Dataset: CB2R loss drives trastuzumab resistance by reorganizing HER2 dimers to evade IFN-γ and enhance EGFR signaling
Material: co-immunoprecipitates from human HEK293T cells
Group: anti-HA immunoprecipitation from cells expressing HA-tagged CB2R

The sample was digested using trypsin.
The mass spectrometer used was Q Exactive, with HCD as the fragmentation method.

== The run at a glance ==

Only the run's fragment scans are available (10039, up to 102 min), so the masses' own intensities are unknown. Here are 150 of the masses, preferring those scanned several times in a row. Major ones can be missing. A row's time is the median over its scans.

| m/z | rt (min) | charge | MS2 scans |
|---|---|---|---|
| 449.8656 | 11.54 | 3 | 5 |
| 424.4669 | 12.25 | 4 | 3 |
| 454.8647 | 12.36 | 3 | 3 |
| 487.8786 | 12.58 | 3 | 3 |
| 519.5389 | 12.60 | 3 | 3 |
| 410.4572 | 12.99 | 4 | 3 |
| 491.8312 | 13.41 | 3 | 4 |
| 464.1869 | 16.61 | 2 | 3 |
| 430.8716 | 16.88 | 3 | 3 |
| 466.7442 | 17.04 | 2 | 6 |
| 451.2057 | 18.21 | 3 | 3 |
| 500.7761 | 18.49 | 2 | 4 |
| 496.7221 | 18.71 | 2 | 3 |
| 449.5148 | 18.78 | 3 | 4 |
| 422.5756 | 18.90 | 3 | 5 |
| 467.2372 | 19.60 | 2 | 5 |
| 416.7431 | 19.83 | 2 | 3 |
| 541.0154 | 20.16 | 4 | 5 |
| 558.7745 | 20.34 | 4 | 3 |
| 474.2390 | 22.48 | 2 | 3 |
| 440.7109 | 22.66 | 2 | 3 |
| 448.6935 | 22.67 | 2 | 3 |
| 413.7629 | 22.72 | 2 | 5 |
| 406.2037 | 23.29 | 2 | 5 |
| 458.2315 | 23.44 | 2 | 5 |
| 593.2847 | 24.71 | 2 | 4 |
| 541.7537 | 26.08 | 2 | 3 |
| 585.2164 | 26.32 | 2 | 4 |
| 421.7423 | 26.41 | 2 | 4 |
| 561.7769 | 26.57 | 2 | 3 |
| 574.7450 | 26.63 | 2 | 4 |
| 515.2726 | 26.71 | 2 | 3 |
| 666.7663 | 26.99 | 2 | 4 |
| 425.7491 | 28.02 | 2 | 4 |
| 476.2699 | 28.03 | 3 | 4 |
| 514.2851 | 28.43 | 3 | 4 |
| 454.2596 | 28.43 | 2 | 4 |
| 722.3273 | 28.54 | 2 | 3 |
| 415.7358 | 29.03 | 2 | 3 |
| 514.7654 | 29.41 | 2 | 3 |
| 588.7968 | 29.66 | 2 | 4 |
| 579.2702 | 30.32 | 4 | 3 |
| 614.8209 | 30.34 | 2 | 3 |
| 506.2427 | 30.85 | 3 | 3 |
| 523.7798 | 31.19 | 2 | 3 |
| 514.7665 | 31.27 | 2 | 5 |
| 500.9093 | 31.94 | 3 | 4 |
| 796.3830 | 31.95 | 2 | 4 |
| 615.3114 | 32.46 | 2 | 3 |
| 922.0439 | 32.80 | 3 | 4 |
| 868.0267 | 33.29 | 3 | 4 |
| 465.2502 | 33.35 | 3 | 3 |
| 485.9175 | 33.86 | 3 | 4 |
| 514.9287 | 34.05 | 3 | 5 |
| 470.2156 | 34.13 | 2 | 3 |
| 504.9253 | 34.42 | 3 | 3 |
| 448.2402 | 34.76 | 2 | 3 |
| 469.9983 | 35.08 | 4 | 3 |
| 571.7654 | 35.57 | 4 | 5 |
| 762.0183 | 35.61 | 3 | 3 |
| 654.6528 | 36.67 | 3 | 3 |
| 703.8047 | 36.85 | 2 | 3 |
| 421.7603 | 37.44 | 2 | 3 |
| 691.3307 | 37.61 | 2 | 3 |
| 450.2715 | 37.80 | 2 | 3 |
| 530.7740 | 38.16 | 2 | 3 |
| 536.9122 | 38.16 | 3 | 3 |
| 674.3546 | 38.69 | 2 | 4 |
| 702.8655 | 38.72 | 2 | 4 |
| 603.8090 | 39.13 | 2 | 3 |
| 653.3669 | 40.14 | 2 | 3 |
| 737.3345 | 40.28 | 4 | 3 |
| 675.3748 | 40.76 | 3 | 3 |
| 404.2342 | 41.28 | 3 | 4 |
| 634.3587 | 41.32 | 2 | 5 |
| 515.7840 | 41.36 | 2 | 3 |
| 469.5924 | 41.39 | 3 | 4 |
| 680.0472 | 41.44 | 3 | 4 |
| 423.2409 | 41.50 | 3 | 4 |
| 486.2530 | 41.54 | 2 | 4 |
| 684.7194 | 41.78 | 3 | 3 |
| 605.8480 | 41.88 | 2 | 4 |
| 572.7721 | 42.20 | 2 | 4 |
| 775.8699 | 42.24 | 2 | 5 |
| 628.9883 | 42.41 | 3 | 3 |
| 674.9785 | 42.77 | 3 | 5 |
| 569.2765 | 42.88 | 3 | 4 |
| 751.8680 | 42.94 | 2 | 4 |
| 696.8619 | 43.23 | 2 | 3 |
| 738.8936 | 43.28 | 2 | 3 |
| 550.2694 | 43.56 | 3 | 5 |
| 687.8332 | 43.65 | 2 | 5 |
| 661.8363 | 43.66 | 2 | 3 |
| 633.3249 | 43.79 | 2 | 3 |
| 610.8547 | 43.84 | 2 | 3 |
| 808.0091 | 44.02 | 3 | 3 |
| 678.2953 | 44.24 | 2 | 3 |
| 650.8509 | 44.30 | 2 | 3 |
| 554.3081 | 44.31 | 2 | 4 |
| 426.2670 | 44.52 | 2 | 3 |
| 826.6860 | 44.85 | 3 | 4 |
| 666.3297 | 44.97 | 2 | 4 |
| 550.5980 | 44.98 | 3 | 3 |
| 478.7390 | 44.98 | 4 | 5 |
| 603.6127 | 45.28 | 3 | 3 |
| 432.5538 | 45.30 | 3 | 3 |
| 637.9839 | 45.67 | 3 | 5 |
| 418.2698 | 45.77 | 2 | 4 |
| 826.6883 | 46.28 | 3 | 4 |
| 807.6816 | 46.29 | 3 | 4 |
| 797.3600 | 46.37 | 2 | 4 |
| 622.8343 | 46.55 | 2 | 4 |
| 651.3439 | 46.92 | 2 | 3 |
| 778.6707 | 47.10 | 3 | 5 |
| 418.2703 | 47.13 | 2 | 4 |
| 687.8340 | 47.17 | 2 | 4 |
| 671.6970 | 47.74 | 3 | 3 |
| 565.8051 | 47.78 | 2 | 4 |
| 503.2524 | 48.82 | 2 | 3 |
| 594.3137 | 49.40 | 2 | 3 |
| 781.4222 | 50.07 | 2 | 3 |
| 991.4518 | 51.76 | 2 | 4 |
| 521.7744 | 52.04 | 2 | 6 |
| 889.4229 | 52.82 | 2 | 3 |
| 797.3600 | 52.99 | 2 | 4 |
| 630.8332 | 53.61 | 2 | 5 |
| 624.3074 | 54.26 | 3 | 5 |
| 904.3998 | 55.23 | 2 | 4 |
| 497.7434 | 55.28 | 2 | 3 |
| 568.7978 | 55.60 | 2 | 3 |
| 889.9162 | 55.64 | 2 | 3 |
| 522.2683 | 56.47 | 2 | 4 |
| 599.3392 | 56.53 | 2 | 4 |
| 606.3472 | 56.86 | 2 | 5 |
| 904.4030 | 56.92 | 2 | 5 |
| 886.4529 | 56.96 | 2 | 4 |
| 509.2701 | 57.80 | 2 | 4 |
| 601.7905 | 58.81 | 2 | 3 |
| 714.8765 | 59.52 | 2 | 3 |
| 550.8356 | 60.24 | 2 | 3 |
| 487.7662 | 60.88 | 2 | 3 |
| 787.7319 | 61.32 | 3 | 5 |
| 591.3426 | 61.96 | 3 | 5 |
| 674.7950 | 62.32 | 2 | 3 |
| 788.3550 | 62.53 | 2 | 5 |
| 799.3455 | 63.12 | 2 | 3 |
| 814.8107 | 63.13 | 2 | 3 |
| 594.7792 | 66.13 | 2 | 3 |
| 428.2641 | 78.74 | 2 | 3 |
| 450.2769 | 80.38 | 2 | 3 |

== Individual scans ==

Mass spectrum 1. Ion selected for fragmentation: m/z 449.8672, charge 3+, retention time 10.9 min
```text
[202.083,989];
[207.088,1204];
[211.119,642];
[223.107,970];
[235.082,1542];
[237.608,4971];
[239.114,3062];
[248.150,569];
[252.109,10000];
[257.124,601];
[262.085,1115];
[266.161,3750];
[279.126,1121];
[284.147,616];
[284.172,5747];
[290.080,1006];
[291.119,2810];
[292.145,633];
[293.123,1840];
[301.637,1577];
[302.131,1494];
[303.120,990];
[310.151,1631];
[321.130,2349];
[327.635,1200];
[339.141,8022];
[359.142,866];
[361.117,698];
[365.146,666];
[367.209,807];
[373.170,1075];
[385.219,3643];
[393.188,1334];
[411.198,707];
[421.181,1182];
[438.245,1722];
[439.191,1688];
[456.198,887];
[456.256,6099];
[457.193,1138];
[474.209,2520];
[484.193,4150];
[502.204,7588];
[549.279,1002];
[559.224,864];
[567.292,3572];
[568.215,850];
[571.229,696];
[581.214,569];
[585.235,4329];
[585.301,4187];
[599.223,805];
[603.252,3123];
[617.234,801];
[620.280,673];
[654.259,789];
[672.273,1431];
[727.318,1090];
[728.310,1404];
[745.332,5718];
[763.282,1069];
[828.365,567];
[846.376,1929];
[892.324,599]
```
Candidates, best first: {"HNSYTC(+57.02)EATHK": "99%"}
Assignments:
202.083: int NS
211.119: int TH-CO
235.082: b2-NH3+
239.114: int TH
252.109: b2+
262.085: int TC(+57.02)
266.161: y2-H2O+
284.147: y5-H2O++
284.172: y2+
290.080: int C(+57.02)E
293.123: b5-H2O++
302.131: b5++
310.151: int ATH
321.130: b3-H2O+
339.141: b3+
361.117: int C(+57.02)EA
365.146: int NSY
367.209: y3-H2O+
373.170: y6++
385.219: y3+
438.245: y4-H2O+
439.191: int EATH
456.256: y4+
474.209: a4+
484.193: b4-H2O+
502.204: b4+
567.292: y5-H2O+
585.301: y5+
603.252: b5+
727.318: y6-H2O+
728.310: y6-NH3+
745.332: y6+
763.282: b6+
828.365: y7-H2O+
846.376: y7+
892.324: b7+

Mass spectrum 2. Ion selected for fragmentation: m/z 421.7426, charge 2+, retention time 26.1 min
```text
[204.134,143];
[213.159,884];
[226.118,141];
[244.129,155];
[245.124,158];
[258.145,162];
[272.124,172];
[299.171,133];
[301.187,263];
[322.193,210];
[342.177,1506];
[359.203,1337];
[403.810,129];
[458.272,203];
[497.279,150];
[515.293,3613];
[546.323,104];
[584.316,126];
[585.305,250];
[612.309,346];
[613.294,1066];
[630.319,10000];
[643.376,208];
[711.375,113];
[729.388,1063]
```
Candidates, best first: {"LVDGVPSR": "99%"}
Assignments:
213.159: b2+
245.124: y2-NH3+
272.124: int VDG
342.177: y3-NH3+
359.203: y3+
458.272: y4+
497.279: y5-H2O+
515.293: y5+
612.309: y6-H2O+
613.294: y6-NH3+
630.319: y6+
711.375: y7-H2O+
729.388: y7+

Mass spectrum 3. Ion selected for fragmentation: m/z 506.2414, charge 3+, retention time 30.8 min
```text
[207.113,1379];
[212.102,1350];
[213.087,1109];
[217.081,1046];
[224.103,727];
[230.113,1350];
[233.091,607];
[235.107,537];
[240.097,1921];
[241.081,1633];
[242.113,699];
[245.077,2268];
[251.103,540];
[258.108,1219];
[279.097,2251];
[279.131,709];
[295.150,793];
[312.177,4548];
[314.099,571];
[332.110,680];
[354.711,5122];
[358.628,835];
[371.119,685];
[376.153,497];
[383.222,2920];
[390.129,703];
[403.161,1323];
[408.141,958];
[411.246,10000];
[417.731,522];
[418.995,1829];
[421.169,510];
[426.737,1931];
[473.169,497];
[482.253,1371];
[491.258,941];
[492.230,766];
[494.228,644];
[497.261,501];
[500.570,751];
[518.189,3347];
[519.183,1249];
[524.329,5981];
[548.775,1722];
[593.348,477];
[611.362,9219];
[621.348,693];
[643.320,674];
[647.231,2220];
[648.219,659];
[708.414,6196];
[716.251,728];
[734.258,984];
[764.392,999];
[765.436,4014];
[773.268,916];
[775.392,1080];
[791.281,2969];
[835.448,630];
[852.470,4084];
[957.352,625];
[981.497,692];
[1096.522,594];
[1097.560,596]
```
Candidates, best first: {"QEYDESGPSIVHR": "99%"}
Assignments:
217.081: int ES
224.103: int SGP-H2O
230.113: a2+
240.097: b2-H2O+
241.081: b2-NH3+
242.113: int SGP
245.077: int DE
251.103: int YD-CO
258.108: b2+
279.097: int YD
295.150: y2-NH3+
312.177: y2+
314.099: int DES-H2O
332.110: int DES
354.711: y6++
383.222: y7++
390.129: int EYD-H2O
403.161: b3-H2O+
408.141: int EYD
411.246: y3+
417.731: y8-H2O++
421.169: b3+
426.737: y8++
482.253: y9-H2O++
491.258: y9++
518.189: b4-H2O+
524.329: y4+
548.775: y10++
593.348: y5-H2O+
611.362: y5+
647.231: b5-H2O+
648.219: b5-NH3+
708.414: y6+
734.258: b6-H2O+
765.436: y7+
791.281: b7-H2O+
835.448: y8-NH3+
852.470: y8+

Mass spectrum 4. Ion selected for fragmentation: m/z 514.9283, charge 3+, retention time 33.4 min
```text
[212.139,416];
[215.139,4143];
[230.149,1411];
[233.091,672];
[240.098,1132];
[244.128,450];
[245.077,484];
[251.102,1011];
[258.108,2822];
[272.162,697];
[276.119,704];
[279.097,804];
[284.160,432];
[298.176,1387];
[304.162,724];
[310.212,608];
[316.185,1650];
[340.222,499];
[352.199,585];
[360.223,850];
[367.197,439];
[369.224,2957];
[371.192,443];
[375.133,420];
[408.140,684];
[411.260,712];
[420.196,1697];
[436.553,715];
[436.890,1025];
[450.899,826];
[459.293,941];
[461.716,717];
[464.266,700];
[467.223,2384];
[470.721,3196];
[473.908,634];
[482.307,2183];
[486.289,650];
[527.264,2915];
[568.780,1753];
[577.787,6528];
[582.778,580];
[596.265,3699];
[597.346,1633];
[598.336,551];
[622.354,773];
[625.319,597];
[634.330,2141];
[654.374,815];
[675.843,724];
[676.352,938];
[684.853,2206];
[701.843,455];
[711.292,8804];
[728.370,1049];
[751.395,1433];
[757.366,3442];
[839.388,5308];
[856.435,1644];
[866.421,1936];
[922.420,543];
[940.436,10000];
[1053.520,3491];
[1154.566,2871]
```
Candidates, best first: {"SSTLTLTKDEYER": "99%"}
Assignments:
212.139: int TK-H2O
215.139: int TL
230.149: int TK
244.128: int KD
245.077: int DE
258.108: b3-H2O+
276.119: b3+
298.176: int TLT-H2O
304.162: y2+
316.185: int TLT
371.192: b4-H2O+
408.140: int DEY
420.196: y6++
461.716: y7-H2O++
467.223: y3+
470.721: y7++
527.264: y8++
568.780: y9-H2O++
577.787: y9++
596.265: y4+
625.319: y10-H2O++
634.330: y10++
675.843: y11-H2O++
684.853: y11++
711.292: y5+
728.370: y12++
839.388: y6+
922.420: y7-H2O+
940.436: y7+
1053.520: y8+
1154.566: y9+

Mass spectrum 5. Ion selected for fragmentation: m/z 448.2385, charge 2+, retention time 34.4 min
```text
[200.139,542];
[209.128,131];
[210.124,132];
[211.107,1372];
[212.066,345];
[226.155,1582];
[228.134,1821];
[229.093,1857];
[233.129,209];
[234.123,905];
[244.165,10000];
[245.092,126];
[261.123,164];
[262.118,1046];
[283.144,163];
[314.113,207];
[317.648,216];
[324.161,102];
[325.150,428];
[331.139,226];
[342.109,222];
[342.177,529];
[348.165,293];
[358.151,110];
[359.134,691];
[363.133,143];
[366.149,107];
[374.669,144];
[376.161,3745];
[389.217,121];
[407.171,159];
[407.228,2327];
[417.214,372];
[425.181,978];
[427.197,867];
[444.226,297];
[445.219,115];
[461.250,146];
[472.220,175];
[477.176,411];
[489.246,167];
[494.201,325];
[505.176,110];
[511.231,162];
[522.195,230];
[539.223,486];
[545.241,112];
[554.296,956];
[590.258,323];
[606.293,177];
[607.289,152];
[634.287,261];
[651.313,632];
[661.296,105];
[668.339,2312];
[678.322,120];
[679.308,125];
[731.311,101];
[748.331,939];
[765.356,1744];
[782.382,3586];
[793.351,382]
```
Candidates, best first: {"LNNFYPK": "99%"}
Assignments:
200.139: a2+
210.124: b2-H2O+
211.107: b2-NH3+
226.155: y2-H2O+
228.134: b2+
229.093: int NN
233.129: int YP-CO
234.123: int NF-CO
244.165: y2+
261.123: int YP
262.118: int NF
325.150: b3-NH3+
342.177: b3+
376.161: int NNF
389.217: y3-H2O+
407.228: y3+
425.181: int NFY
461.250: a4+
472.220: b4-NH3+
489.246: b4+
539.223: int NNFY
554.296: y4+
651.313: y5-NH3+
668.339: y5+
765.356: y6-NH3+
782.382: y6+

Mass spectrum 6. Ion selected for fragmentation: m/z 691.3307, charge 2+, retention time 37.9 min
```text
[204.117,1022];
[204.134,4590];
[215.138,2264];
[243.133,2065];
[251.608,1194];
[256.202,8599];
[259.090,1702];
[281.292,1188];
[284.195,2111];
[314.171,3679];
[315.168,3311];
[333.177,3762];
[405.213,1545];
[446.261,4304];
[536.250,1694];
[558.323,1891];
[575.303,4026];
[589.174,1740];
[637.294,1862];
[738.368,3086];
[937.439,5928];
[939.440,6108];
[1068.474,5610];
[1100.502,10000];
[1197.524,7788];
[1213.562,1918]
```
Candidates, best first: {"ALEESNYELEGK": "99%"}
Assignments:
204.134: y2+
215.138: int LE-CO
243.133: int LE
259.090: int EE
314.171: b3+
315.168: y3-H2O+
333.177: y3+
446.261: y4+
575.303: y5+
738.368: y6+
939.440: y8+
1068.474: y9+
1197.524: y10+

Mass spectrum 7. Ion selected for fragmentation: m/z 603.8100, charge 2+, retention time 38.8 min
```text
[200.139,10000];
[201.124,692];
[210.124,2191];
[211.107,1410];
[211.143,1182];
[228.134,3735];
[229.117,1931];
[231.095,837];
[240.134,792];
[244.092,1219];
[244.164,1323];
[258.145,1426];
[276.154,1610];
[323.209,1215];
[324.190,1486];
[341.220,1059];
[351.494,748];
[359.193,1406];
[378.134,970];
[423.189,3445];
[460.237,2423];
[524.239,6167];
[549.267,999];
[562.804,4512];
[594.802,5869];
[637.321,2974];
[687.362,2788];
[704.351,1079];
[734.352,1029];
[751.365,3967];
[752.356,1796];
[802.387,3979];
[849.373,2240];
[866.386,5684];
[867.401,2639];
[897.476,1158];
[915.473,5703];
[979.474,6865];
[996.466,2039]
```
Candidates, best first: {"QVLDNLTM(+15.99)EK": "99%"}
Assignments:
200.139: a2+
201.124: int LD-CO
210.124: b2-H2O+
211.107: b2-NH3+
228.134: b2+
229.117: int LD
258.145: y2-H2O+
276.154: y2+
323.209: b3-H2O+
324.190: b3-NH3+
341.220: b3+
359.193: y3-CH4SO+
378.134: int TM(+15.99)E
423.189: y3+
460.237: y4-CH4SO+
524.239: y4+
594.802: parent-H2O++
637.321: y5+
687.362: y6-CH4SO+
751.365: y6+
802.387: y7-CH4SO+
849.373: y7-NH3+
866.386: y7+
915.473: y8-CH4SO+
979.474: y8+

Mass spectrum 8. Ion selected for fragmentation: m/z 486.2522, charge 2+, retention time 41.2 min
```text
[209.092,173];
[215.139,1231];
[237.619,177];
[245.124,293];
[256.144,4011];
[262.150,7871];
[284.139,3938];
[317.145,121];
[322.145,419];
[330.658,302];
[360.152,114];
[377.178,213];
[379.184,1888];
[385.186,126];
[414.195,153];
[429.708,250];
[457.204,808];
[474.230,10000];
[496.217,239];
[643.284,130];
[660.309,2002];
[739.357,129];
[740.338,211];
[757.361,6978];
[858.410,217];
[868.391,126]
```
Candidates, best first: {"ITPWPDSR": "99%"}
Assignments:
215.139: b2+
237.619: y4++
245.124: y2-NH3+
256.144: int PW-CO
262.150: y2+
284.139: int PW
322.145: y5-NH3++
330.658: y5++
360.152: y3-NH3+
377.178: y3+
379.184: y6++
385.186: int TPW
429.708: y7++
457.204: y4-NH3+
474.230: y4+
496.217: int PWPD
643.284: y5-NH3+
660.309: y5+
739.357: y6-H2O+
740.338: y6-NH3+
757.361: y6+
858.410: y7+

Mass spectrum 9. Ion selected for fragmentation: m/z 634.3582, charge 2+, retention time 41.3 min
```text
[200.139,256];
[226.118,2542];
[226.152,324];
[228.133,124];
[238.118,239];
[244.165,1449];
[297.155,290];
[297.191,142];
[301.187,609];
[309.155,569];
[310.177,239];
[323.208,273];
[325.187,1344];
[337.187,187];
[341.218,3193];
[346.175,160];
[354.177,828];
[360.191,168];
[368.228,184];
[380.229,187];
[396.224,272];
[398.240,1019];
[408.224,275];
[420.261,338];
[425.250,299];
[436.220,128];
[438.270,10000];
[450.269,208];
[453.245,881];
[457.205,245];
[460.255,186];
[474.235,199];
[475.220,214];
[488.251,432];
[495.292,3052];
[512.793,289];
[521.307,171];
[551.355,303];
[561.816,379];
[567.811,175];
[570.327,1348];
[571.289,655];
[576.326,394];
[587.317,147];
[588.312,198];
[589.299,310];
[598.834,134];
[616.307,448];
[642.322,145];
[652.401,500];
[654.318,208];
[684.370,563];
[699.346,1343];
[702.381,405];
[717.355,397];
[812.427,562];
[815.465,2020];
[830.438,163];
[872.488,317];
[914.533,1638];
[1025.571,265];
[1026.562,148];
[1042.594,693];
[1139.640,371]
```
Candidates, best first: {"(+57.02)-APQVYTIPPPK": "80%"}
Assignments:
200.139: int QV-CO
226.118: b2+
228.133: int QV
244.165: y2+
323.208: y3-H2O+
325.187: int PQV
341.218: y3+
354.177: b3+
420.261: y4-H2O+
425.250: a4+
436.220: b4-NH3+
438.270: y4+
453.245: b4+
488.251: int PQVY
512.793: y9-H2O++
551.355: y5+
561.816: y10-NH3++
570.327: y10++
588.312: a5+
589.299: int PQVYT
616.307: b5+
652.401: y6+
699.346: b6-H2O+
702.381: int PQVYTI
717.355: b6+
812.427: b7-H2O+
815.465: y7+
830.438: b7+
914.533: y8+
1025.571: y9-NH3+
1042.594: y9+
1139.640: y10+

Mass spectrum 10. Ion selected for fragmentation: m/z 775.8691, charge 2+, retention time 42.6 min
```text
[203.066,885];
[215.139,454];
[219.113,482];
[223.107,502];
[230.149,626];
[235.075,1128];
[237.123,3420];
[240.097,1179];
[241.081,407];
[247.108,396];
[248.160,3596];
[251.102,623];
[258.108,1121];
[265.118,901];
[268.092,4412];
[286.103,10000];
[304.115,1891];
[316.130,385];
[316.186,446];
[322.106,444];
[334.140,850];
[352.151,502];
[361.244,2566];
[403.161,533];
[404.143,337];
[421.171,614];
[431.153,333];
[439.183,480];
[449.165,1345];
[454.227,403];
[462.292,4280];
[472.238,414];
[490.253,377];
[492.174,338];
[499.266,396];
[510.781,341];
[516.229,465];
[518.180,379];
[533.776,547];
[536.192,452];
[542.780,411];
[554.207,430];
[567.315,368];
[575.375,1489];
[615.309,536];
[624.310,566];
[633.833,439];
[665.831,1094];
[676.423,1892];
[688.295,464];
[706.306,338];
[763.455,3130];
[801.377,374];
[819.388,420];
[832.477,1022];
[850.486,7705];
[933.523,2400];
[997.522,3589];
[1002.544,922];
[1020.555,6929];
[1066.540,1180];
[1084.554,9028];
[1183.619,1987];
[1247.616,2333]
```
Candidates, best first: {"DSTYSM(+15.99)SSTLTLTK": "99%"}
Assignments:
203.066: b2+
215.139: int TL
223.107: int YS-CO
230.149: y2-H2O+
235.075: int SM(+15.99)
237.123: int TY-CO
247.108: int TY-H2O
248.160: y2+
251.102: int YS
265.118: int TY
286.103: b3-H2O+
304.115: b3+
316.186: int TLT
322.106: int SM(+15.99)S
334.140: int STY-H2O
352.151: int STY
361.244: y3+
439.183: int STYS
449.165: b4-H2O+
462.292: y4+
499.266: y9++
510.781: y10-CH4SO++
533.776: y10-H2O++
536.192: b5-H2O+
542.780: y10++
554.207: b5+
575.375: y5+
615.309: y11-H2O++
624.310: y11++
665.831: y12-H2O++
676.423: y6+
763.455: y7+
832.477: y8-H2O+
850.486: y8+
933.523: y9-CH4SO+
997.522: y9+
1020.555: y10-CH4SO+
1066.540: y10-H2O+
1084.554: y10+
1183.619: y11-CH4SO+
1247.616: y11+

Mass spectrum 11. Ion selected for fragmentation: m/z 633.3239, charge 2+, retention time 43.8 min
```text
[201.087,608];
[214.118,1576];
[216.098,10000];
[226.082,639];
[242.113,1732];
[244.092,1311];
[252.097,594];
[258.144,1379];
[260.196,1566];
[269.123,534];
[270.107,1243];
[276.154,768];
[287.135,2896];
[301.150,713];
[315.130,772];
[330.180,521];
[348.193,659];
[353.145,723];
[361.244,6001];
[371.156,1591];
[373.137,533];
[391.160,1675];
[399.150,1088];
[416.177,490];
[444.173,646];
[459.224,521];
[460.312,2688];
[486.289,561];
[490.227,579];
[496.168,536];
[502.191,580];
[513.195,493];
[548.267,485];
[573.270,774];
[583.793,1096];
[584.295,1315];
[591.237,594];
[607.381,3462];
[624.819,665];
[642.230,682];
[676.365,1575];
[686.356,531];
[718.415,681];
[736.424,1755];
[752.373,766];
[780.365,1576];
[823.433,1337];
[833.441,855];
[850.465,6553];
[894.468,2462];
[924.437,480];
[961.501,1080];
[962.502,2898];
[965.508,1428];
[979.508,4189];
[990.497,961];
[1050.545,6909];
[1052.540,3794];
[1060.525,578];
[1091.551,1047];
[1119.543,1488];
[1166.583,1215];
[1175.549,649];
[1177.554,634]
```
Candidates, best first: {"TNAENEFVTIK": "99%"}
Assignments:
201.087: int AE
216.098: b2+
226.082: int EN-H2O
244.092: int EN
260.196: y2+
269.123: b3-H2O+
270.107: b3-NH3+
287.135: b3+
315.130: int NAE
330.180: int FVT-H2O
348.193: int FVT
361.244: y3+
373.137: int ENE
391.160: int NEF
399.150: b4-NH3+
416.177: b4+
444.173: int AENE
460.312: y4+
490.227: int NEFV
513.195: b5-NH3+
607.381: y5+
642.230: b6-NH3+
718.415: y6-H2O+
736.424: y6+
833.441: y7-NH3+
850.465: y7+
961.501: y8-H2O+
979.508: y8+
1050.545: y9+

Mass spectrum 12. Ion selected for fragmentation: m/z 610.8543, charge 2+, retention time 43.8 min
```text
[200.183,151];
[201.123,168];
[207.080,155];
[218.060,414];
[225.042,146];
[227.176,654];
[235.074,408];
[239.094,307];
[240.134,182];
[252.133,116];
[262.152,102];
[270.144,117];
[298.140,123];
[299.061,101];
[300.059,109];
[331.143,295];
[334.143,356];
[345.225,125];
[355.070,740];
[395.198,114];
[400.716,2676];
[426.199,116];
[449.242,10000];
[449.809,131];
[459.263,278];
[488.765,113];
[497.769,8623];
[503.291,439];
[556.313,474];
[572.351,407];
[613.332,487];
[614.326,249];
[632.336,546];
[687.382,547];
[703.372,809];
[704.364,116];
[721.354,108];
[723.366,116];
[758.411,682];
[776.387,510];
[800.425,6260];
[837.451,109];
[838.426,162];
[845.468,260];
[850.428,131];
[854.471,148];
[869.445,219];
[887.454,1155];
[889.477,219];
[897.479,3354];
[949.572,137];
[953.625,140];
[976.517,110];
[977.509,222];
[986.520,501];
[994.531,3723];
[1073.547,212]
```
Candidates, best first: {"ILPPPAEQLSR": "99%"}
Assignments:
201.123: int LS
227.176: b2+
262.152: y2+
298.140: int PAE
400.716: y7++
426.199: int PAEQ
449.242: y8++
488.765: y9-H2O++
497.769: y9++
503.291: y4+
614.326: y5-H2O+
632.336: y5+
703.372: y6+
800.425: y7+
897.479: y8+
976.517: y9-H2O+
977.509: y9-NH3+
994.531: y9+

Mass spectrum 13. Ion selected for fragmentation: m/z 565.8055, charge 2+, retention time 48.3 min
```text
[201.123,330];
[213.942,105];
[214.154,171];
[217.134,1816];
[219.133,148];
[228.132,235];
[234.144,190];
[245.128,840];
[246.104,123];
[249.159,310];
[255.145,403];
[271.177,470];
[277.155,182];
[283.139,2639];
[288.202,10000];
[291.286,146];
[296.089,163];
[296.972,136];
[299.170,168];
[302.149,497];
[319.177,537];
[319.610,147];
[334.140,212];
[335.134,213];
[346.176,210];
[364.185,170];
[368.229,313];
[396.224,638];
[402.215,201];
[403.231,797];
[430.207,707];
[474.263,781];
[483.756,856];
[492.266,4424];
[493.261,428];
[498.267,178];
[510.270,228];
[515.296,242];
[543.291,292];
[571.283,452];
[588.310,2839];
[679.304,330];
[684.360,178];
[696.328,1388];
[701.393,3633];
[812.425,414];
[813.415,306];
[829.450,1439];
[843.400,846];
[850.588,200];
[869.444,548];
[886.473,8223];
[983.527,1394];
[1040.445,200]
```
Candidates, best first: {"FPGQLNADLR": "99%"}
Assignments:
217.134: a2+
228.132: int LN
245.128: b2+
271.177: y2-NH3+
283.139: int PGQ
288.202: y2+
299.170: int GQL
302.149: b3+
396.224: int PGQL
402.215: a4+
403.231: y3+
430.207: b4+
474.263: y4+
483.756: y9-NH3++
492.266: y9++
510.270: int PGQLN
515.296: a5+
543.291: b5+
571.283: y5-NH3+
588.310: y5+
684.360: y6-NH3+
701.393: y6+
812.425: y7-NH3+
829.450: y7+
843.400: b8+
869.444: y8-NH3+
886.473: y8+
983.527: y9+

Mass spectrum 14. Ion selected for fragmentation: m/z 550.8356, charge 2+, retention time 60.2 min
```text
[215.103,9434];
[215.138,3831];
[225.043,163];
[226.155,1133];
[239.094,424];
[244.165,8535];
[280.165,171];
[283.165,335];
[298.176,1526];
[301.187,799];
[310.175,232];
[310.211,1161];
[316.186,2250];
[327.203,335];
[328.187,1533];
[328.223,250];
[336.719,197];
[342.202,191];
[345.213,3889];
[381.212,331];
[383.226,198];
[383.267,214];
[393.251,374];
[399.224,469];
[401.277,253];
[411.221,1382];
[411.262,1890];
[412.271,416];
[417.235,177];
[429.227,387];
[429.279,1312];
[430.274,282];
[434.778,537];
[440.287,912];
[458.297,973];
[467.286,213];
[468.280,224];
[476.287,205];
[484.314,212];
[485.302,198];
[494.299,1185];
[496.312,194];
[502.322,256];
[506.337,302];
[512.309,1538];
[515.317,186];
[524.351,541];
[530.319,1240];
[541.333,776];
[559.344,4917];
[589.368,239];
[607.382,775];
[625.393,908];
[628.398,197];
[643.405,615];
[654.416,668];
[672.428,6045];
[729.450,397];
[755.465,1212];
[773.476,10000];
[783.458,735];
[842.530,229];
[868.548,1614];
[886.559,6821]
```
Candidates, best first: {"DVLTITLTPK": "99%"}
Assignments:
215.103: b2+
215.138: int LT
226.155: y2-H2O+
244.165: y2+
298.176: int TIT-H2O
310.175: b3-H2O+
310.211: int LTI-H2O
316.186: int TIT
327.203: y3-H2O+
328.187: b3+
328.223: int LTI
336.719: y6++
345.213: y3+
411.221: b4-H2O+
434.778: y8-H2O++
440.287: y4-H2O+
458.297: y4+
484.314: y9-H2O++
541.333: y5-H2O+
559.344: y5+
654.416: y6-H2O+
672.428: y6+
755.465: y7-H2O+
773.476: y7+
868.548: y8-H2O+
886.559: y8+

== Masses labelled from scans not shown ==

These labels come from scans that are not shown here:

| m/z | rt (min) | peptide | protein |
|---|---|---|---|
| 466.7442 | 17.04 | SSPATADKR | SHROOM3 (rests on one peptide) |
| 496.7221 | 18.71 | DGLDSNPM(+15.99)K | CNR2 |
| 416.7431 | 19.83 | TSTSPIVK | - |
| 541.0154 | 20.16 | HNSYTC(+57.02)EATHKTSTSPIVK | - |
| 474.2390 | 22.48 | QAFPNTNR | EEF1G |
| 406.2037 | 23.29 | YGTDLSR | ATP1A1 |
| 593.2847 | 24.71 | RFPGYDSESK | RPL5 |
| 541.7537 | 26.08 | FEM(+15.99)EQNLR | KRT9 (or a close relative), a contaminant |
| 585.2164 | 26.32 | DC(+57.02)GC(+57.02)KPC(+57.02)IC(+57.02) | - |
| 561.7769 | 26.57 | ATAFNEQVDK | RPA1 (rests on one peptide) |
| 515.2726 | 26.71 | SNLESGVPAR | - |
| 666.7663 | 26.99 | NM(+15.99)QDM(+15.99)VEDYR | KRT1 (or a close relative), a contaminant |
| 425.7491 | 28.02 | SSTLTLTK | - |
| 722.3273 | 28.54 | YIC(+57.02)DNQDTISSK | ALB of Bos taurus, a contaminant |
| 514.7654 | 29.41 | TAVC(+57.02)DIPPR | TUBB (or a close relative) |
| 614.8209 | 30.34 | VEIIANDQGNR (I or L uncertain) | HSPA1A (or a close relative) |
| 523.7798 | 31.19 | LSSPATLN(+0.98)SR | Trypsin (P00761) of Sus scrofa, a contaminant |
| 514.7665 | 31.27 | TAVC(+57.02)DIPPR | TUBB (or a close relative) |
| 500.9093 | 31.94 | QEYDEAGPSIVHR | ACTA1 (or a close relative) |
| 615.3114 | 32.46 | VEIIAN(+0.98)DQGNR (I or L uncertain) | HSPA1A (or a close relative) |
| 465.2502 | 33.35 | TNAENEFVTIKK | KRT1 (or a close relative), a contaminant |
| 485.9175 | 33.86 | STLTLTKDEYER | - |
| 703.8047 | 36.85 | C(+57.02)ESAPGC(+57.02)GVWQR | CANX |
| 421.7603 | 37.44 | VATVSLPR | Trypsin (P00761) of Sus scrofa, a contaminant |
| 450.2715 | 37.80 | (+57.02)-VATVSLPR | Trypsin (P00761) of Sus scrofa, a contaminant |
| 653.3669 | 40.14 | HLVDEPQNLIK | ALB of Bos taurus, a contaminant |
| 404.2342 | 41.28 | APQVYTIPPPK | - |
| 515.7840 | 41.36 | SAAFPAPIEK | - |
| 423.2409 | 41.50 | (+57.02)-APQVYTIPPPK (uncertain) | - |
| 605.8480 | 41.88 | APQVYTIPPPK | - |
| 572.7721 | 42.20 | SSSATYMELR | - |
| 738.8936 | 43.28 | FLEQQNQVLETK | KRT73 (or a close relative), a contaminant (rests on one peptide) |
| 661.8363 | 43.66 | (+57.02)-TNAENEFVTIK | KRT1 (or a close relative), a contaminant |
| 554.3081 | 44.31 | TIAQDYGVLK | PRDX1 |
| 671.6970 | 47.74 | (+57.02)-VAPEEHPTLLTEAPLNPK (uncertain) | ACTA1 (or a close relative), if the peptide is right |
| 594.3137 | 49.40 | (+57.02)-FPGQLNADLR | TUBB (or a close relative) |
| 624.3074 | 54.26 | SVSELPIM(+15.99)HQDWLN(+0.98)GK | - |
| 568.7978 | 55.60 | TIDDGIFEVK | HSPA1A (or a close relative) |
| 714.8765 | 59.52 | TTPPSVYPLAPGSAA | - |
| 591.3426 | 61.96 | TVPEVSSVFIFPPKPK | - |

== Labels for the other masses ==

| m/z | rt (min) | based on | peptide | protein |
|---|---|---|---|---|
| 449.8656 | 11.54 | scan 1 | HNSYTC(+57.02)EATHK | - |
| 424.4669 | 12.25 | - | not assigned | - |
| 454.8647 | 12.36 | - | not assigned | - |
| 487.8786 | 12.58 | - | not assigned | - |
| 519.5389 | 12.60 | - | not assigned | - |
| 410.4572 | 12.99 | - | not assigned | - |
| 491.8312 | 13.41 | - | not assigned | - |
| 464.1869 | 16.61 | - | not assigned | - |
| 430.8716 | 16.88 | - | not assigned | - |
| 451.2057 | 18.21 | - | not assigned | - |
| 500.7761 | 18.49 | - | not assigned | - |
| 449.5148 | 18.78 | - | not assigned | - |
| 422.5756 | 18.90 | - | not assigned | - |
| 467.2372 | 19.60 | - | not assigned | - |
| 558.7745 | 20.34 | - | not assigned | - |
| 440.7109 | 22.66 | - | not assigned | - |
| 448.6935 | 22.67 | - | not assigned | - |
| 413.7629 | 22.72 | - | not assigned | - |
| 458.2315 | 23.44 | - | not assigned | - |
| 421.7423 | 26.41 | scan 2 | LVDGVPSR | - |
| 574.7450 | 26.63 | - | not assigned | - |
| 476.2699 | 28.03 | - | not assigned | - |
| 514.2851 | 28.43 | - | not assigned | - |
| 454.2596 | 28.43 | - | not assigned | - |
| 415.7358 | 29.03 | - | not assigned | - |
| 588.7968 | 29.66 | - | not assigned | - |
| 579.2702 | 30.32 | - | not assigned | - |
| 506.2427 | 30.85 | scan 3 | QEYDESGPSIVHR | ACTG1 (or a close relative) |
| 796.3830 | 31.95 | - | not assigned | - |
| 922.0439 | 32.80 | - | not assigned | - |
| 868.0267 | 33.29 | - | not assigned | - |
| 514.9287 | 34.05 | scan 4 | SSTLTLTKDEYER | - |
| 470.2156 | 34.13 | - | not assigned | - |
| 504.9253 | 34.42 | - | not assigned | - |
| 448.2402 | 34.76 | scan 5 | LNNFYPK | - |
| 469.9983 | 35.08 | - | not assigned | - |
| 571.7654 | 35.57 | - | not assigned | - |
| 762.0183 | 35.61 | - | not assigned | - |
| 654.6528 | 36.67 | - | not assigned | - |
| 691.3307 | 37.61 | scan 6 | ALEESNYELEGK | KRT10 (or a close relative), a contaminant |
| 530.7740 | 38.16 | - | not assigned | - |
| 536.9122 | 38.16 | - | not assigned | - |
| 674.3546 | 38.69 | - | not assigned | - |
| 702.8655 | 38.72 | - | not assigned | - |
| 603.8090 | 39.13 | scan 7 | QVLDNLTM(+15.99)EK | KRT9 (or a close relative), a contaminant |
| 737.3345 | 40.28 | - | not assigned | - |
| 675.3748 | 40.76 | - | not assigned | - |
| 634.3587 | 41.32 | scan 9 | (+57.02)-APQVYTIPPPK (uncertain) | - |
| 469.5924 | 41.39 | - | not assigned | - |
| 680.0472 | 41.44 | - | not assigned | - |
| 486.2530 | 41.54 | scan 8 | ITPWPDSR | CNR2 |
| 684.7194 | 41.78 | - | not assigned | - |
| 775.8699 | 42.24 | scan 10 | DSTYSM(+15.99)SSTLTLTK | - |
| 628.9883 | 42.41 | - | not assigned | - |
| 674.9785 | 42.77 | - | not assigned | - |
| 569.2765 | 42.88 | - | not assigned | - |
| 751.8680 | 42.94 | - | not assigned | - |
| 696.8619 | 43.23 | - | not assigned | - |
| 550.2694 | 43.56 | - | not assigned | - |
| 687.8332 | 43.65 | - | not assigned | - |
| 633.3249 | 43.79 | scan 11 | TNAENEFVTIK | KRT1 (or a close relative), a contaminant |
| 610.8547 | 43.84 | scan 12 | ILPPPAEQLSR | - |
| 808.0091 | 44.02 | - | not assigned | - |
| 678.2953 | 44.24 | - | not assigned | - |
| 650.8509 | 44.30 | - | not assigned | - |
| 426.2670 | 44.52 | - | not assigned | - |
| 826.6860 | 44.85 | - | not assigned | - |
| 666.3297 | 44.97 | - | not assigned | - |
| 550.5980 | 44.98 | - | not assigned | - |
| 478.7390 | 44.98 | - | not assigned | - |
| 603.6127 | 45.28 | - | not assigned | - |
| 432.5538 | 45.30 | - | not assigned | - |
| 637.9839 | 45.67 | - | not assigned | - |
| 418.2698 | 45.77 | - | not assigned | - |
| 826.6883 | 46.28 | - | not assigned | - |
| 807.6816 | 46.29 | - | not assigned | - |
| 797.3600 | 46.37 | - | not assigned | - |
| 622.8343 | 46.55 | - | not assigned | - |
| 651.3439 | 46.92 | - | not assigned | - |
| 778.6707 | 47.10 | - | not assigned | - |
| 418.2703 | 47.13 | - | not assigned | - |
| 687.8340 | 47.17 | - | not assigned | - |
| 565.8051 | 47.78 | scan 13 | FPGQLNADLR | TUBB (or a close relative) |
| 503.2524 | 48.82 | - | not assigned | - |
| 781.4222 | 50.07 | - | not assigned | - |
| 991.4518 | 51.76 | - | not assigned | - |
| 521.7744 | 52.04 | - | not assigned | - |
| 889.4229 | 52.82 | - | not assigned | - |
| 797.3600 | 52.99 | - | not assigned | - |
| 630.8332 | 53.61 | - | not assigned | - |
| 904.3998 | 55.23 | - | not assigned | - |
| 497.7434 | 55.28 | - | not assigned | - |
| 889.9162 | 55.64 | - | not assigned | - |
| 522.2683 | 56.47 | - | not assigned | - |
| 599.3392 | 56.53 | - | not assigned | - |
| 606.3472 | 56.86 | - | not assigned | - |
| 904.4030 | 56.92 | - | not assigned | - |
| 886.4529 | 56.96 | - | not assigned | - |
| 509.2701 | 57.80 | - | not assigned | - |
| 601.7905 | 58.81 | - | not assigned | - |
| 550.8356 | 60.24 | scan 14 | DVLTITLTPK | - |
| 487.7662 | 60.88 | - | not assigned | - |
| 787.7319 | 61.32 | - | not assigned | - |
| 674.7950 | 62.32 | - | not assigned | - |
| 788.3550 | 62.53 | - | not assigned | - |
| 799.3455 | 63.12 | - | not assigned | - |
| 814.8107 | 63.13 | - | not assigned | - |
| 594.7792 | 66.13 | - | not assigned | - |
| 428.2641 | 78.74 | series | probably a PEG-type polymer or detergent, one of a series with steps of C2H4O | - |
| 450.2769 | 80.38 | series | probably a PEG-type polymer or detergent, one of a series with steps of C2H4O | - |

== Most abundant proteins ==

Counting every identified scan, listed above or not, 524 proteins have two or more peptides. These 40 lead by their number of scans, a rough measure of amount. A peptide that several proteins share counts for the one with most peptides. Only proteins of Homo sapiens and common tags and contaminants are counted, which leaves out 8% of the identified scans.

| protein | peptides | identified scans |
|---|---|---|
| Keratin, type II cytoskeletal 1 (KRT1, P04264), a common contaminant | 53 | 107 |
| Keratin, type I cytoskeletal 10 (KRT10, P13645), a common contaminant | 37 | 73 |
| Albumin (ALB, P02769, Bos taurus), a common contaminant | 39 | 61 |
| Keratin, type II cytoskeletal 2 epidermal (KRT2, P35908), a common contaminant | 34 | 53 |
| Keratin, type I cytoskeletal 9 (KRT9, P35527), a common contaminant | 26 | 52 |
| DNA-dependent protein kinase catalytic subunit (PRKDC, P78527) | 44 | 44 |
| Heat shock protein HSP 90-beta (HSP90AB1, P08238) | 28 | 41 |
| Tubulin beta chain (TUBB, P07437) | 19 | 38 |
| Heat shock 70 kDa protein 1A (HSPA1A, P0DMV8) | 21 | 35 |
| Actin, cytoplasmic 2 (ACTG1, P63261) (or a close relative) | 14 | 34 |
| Heat shock cognate 71 kDa protein (HSPA8, P11142) | 18 | 32 |
| Elongation factor 1-alpha 1 (EEF1A1, P68104) (or a close relative) | 18 | 30 |
| Poly [ADP-ribose] polymerase 1 (PARP1, P09874) | 20 | 28 |
| Tubulin alpha-1B chain (TUBA1B, P68363) (or a close relative) | 19 | 27 |
| Ubiquitin-ribosomal protein eL40 fusion protein (UBA52, P62987) | 6 | 27 |
| General transcription factor II-I (GTF2I, P78347) | 24 | 26 |
| Fatty acid synthase (FASN, P49327) | 25 | 25 |
| Elongation factor 2 (EEF2, P13639) | 19 | 24 |
| Peroxiredoxin-1 (PRDX1, Q06830) | 14 | 24 |
| Cannabinoid receptor 2 (CNR2, P34972) | 10 | 24 |
| Calnexin (CANX, P27824) | 16 | 23 |
| ADP/ATP translocase 2 (SLC25A5, P05141) | 14 | 21 |
| Clathrin heavy chain 1 (CLTC, Q00610) | 19 | 19 |
| Heat shock protein HSP 90-alpha (HSP90AA1, P07900) | 15 | 19 |
| Pyruvate kinase PKM (PKM, P14618) | 15 | 18 |
| Alpha-enolase (ENO1, P06733) | 13 | 18 |
| Elongation factor 1-gamma (EEF1G, P26641) | 13 | 18 |
| Trypsin (P00761, Sus scrofa), a common contaminant | 4 | 18 |
| Transitional endoplasmic reticulum ATPase (VCP, P55072) | 17 | 17 |
| Alpha-2-macroglobulin (A2M, Q7SIH1, Bos taurus), a common contaminant | 17 | 17 |
| L-lactate dehydrogenase B chain (LDHB, P07195) | 13 | 17 |
| Glyceraldehyde-3-phosphate dehydrogenase (GAPDH, P04406) | 11 | 17 |
| Keratin, type I cytoskeletal 14 (KRT14, P02533), a common contaminant | 15 | 16 |
| Keratin, type II cytoskeletal 6A (KRT6A, P02538), a common contaminant | 14 | 16 |
| Sodium/potassium-transporting ATPase subunit alpha-1 (ATP1A1, P05023) | 15 | 15 |
| ATP-citrate synthase (ACLY, P53396) | 15 | 15 |
| Serotransferrin (TF, Q29443, Bos taurus), a common contaminant | 14 | 14 |
| 60 kDa heat shock protein, mitochondrial (HSPD1, P10809) | 12 | 14 |
| Myosin-4 (MYH4, Q9Y623) (or a close relative) | 13 | 13 |
| Endoplasmin (HSP90B1, P14625) | 13 | 13 |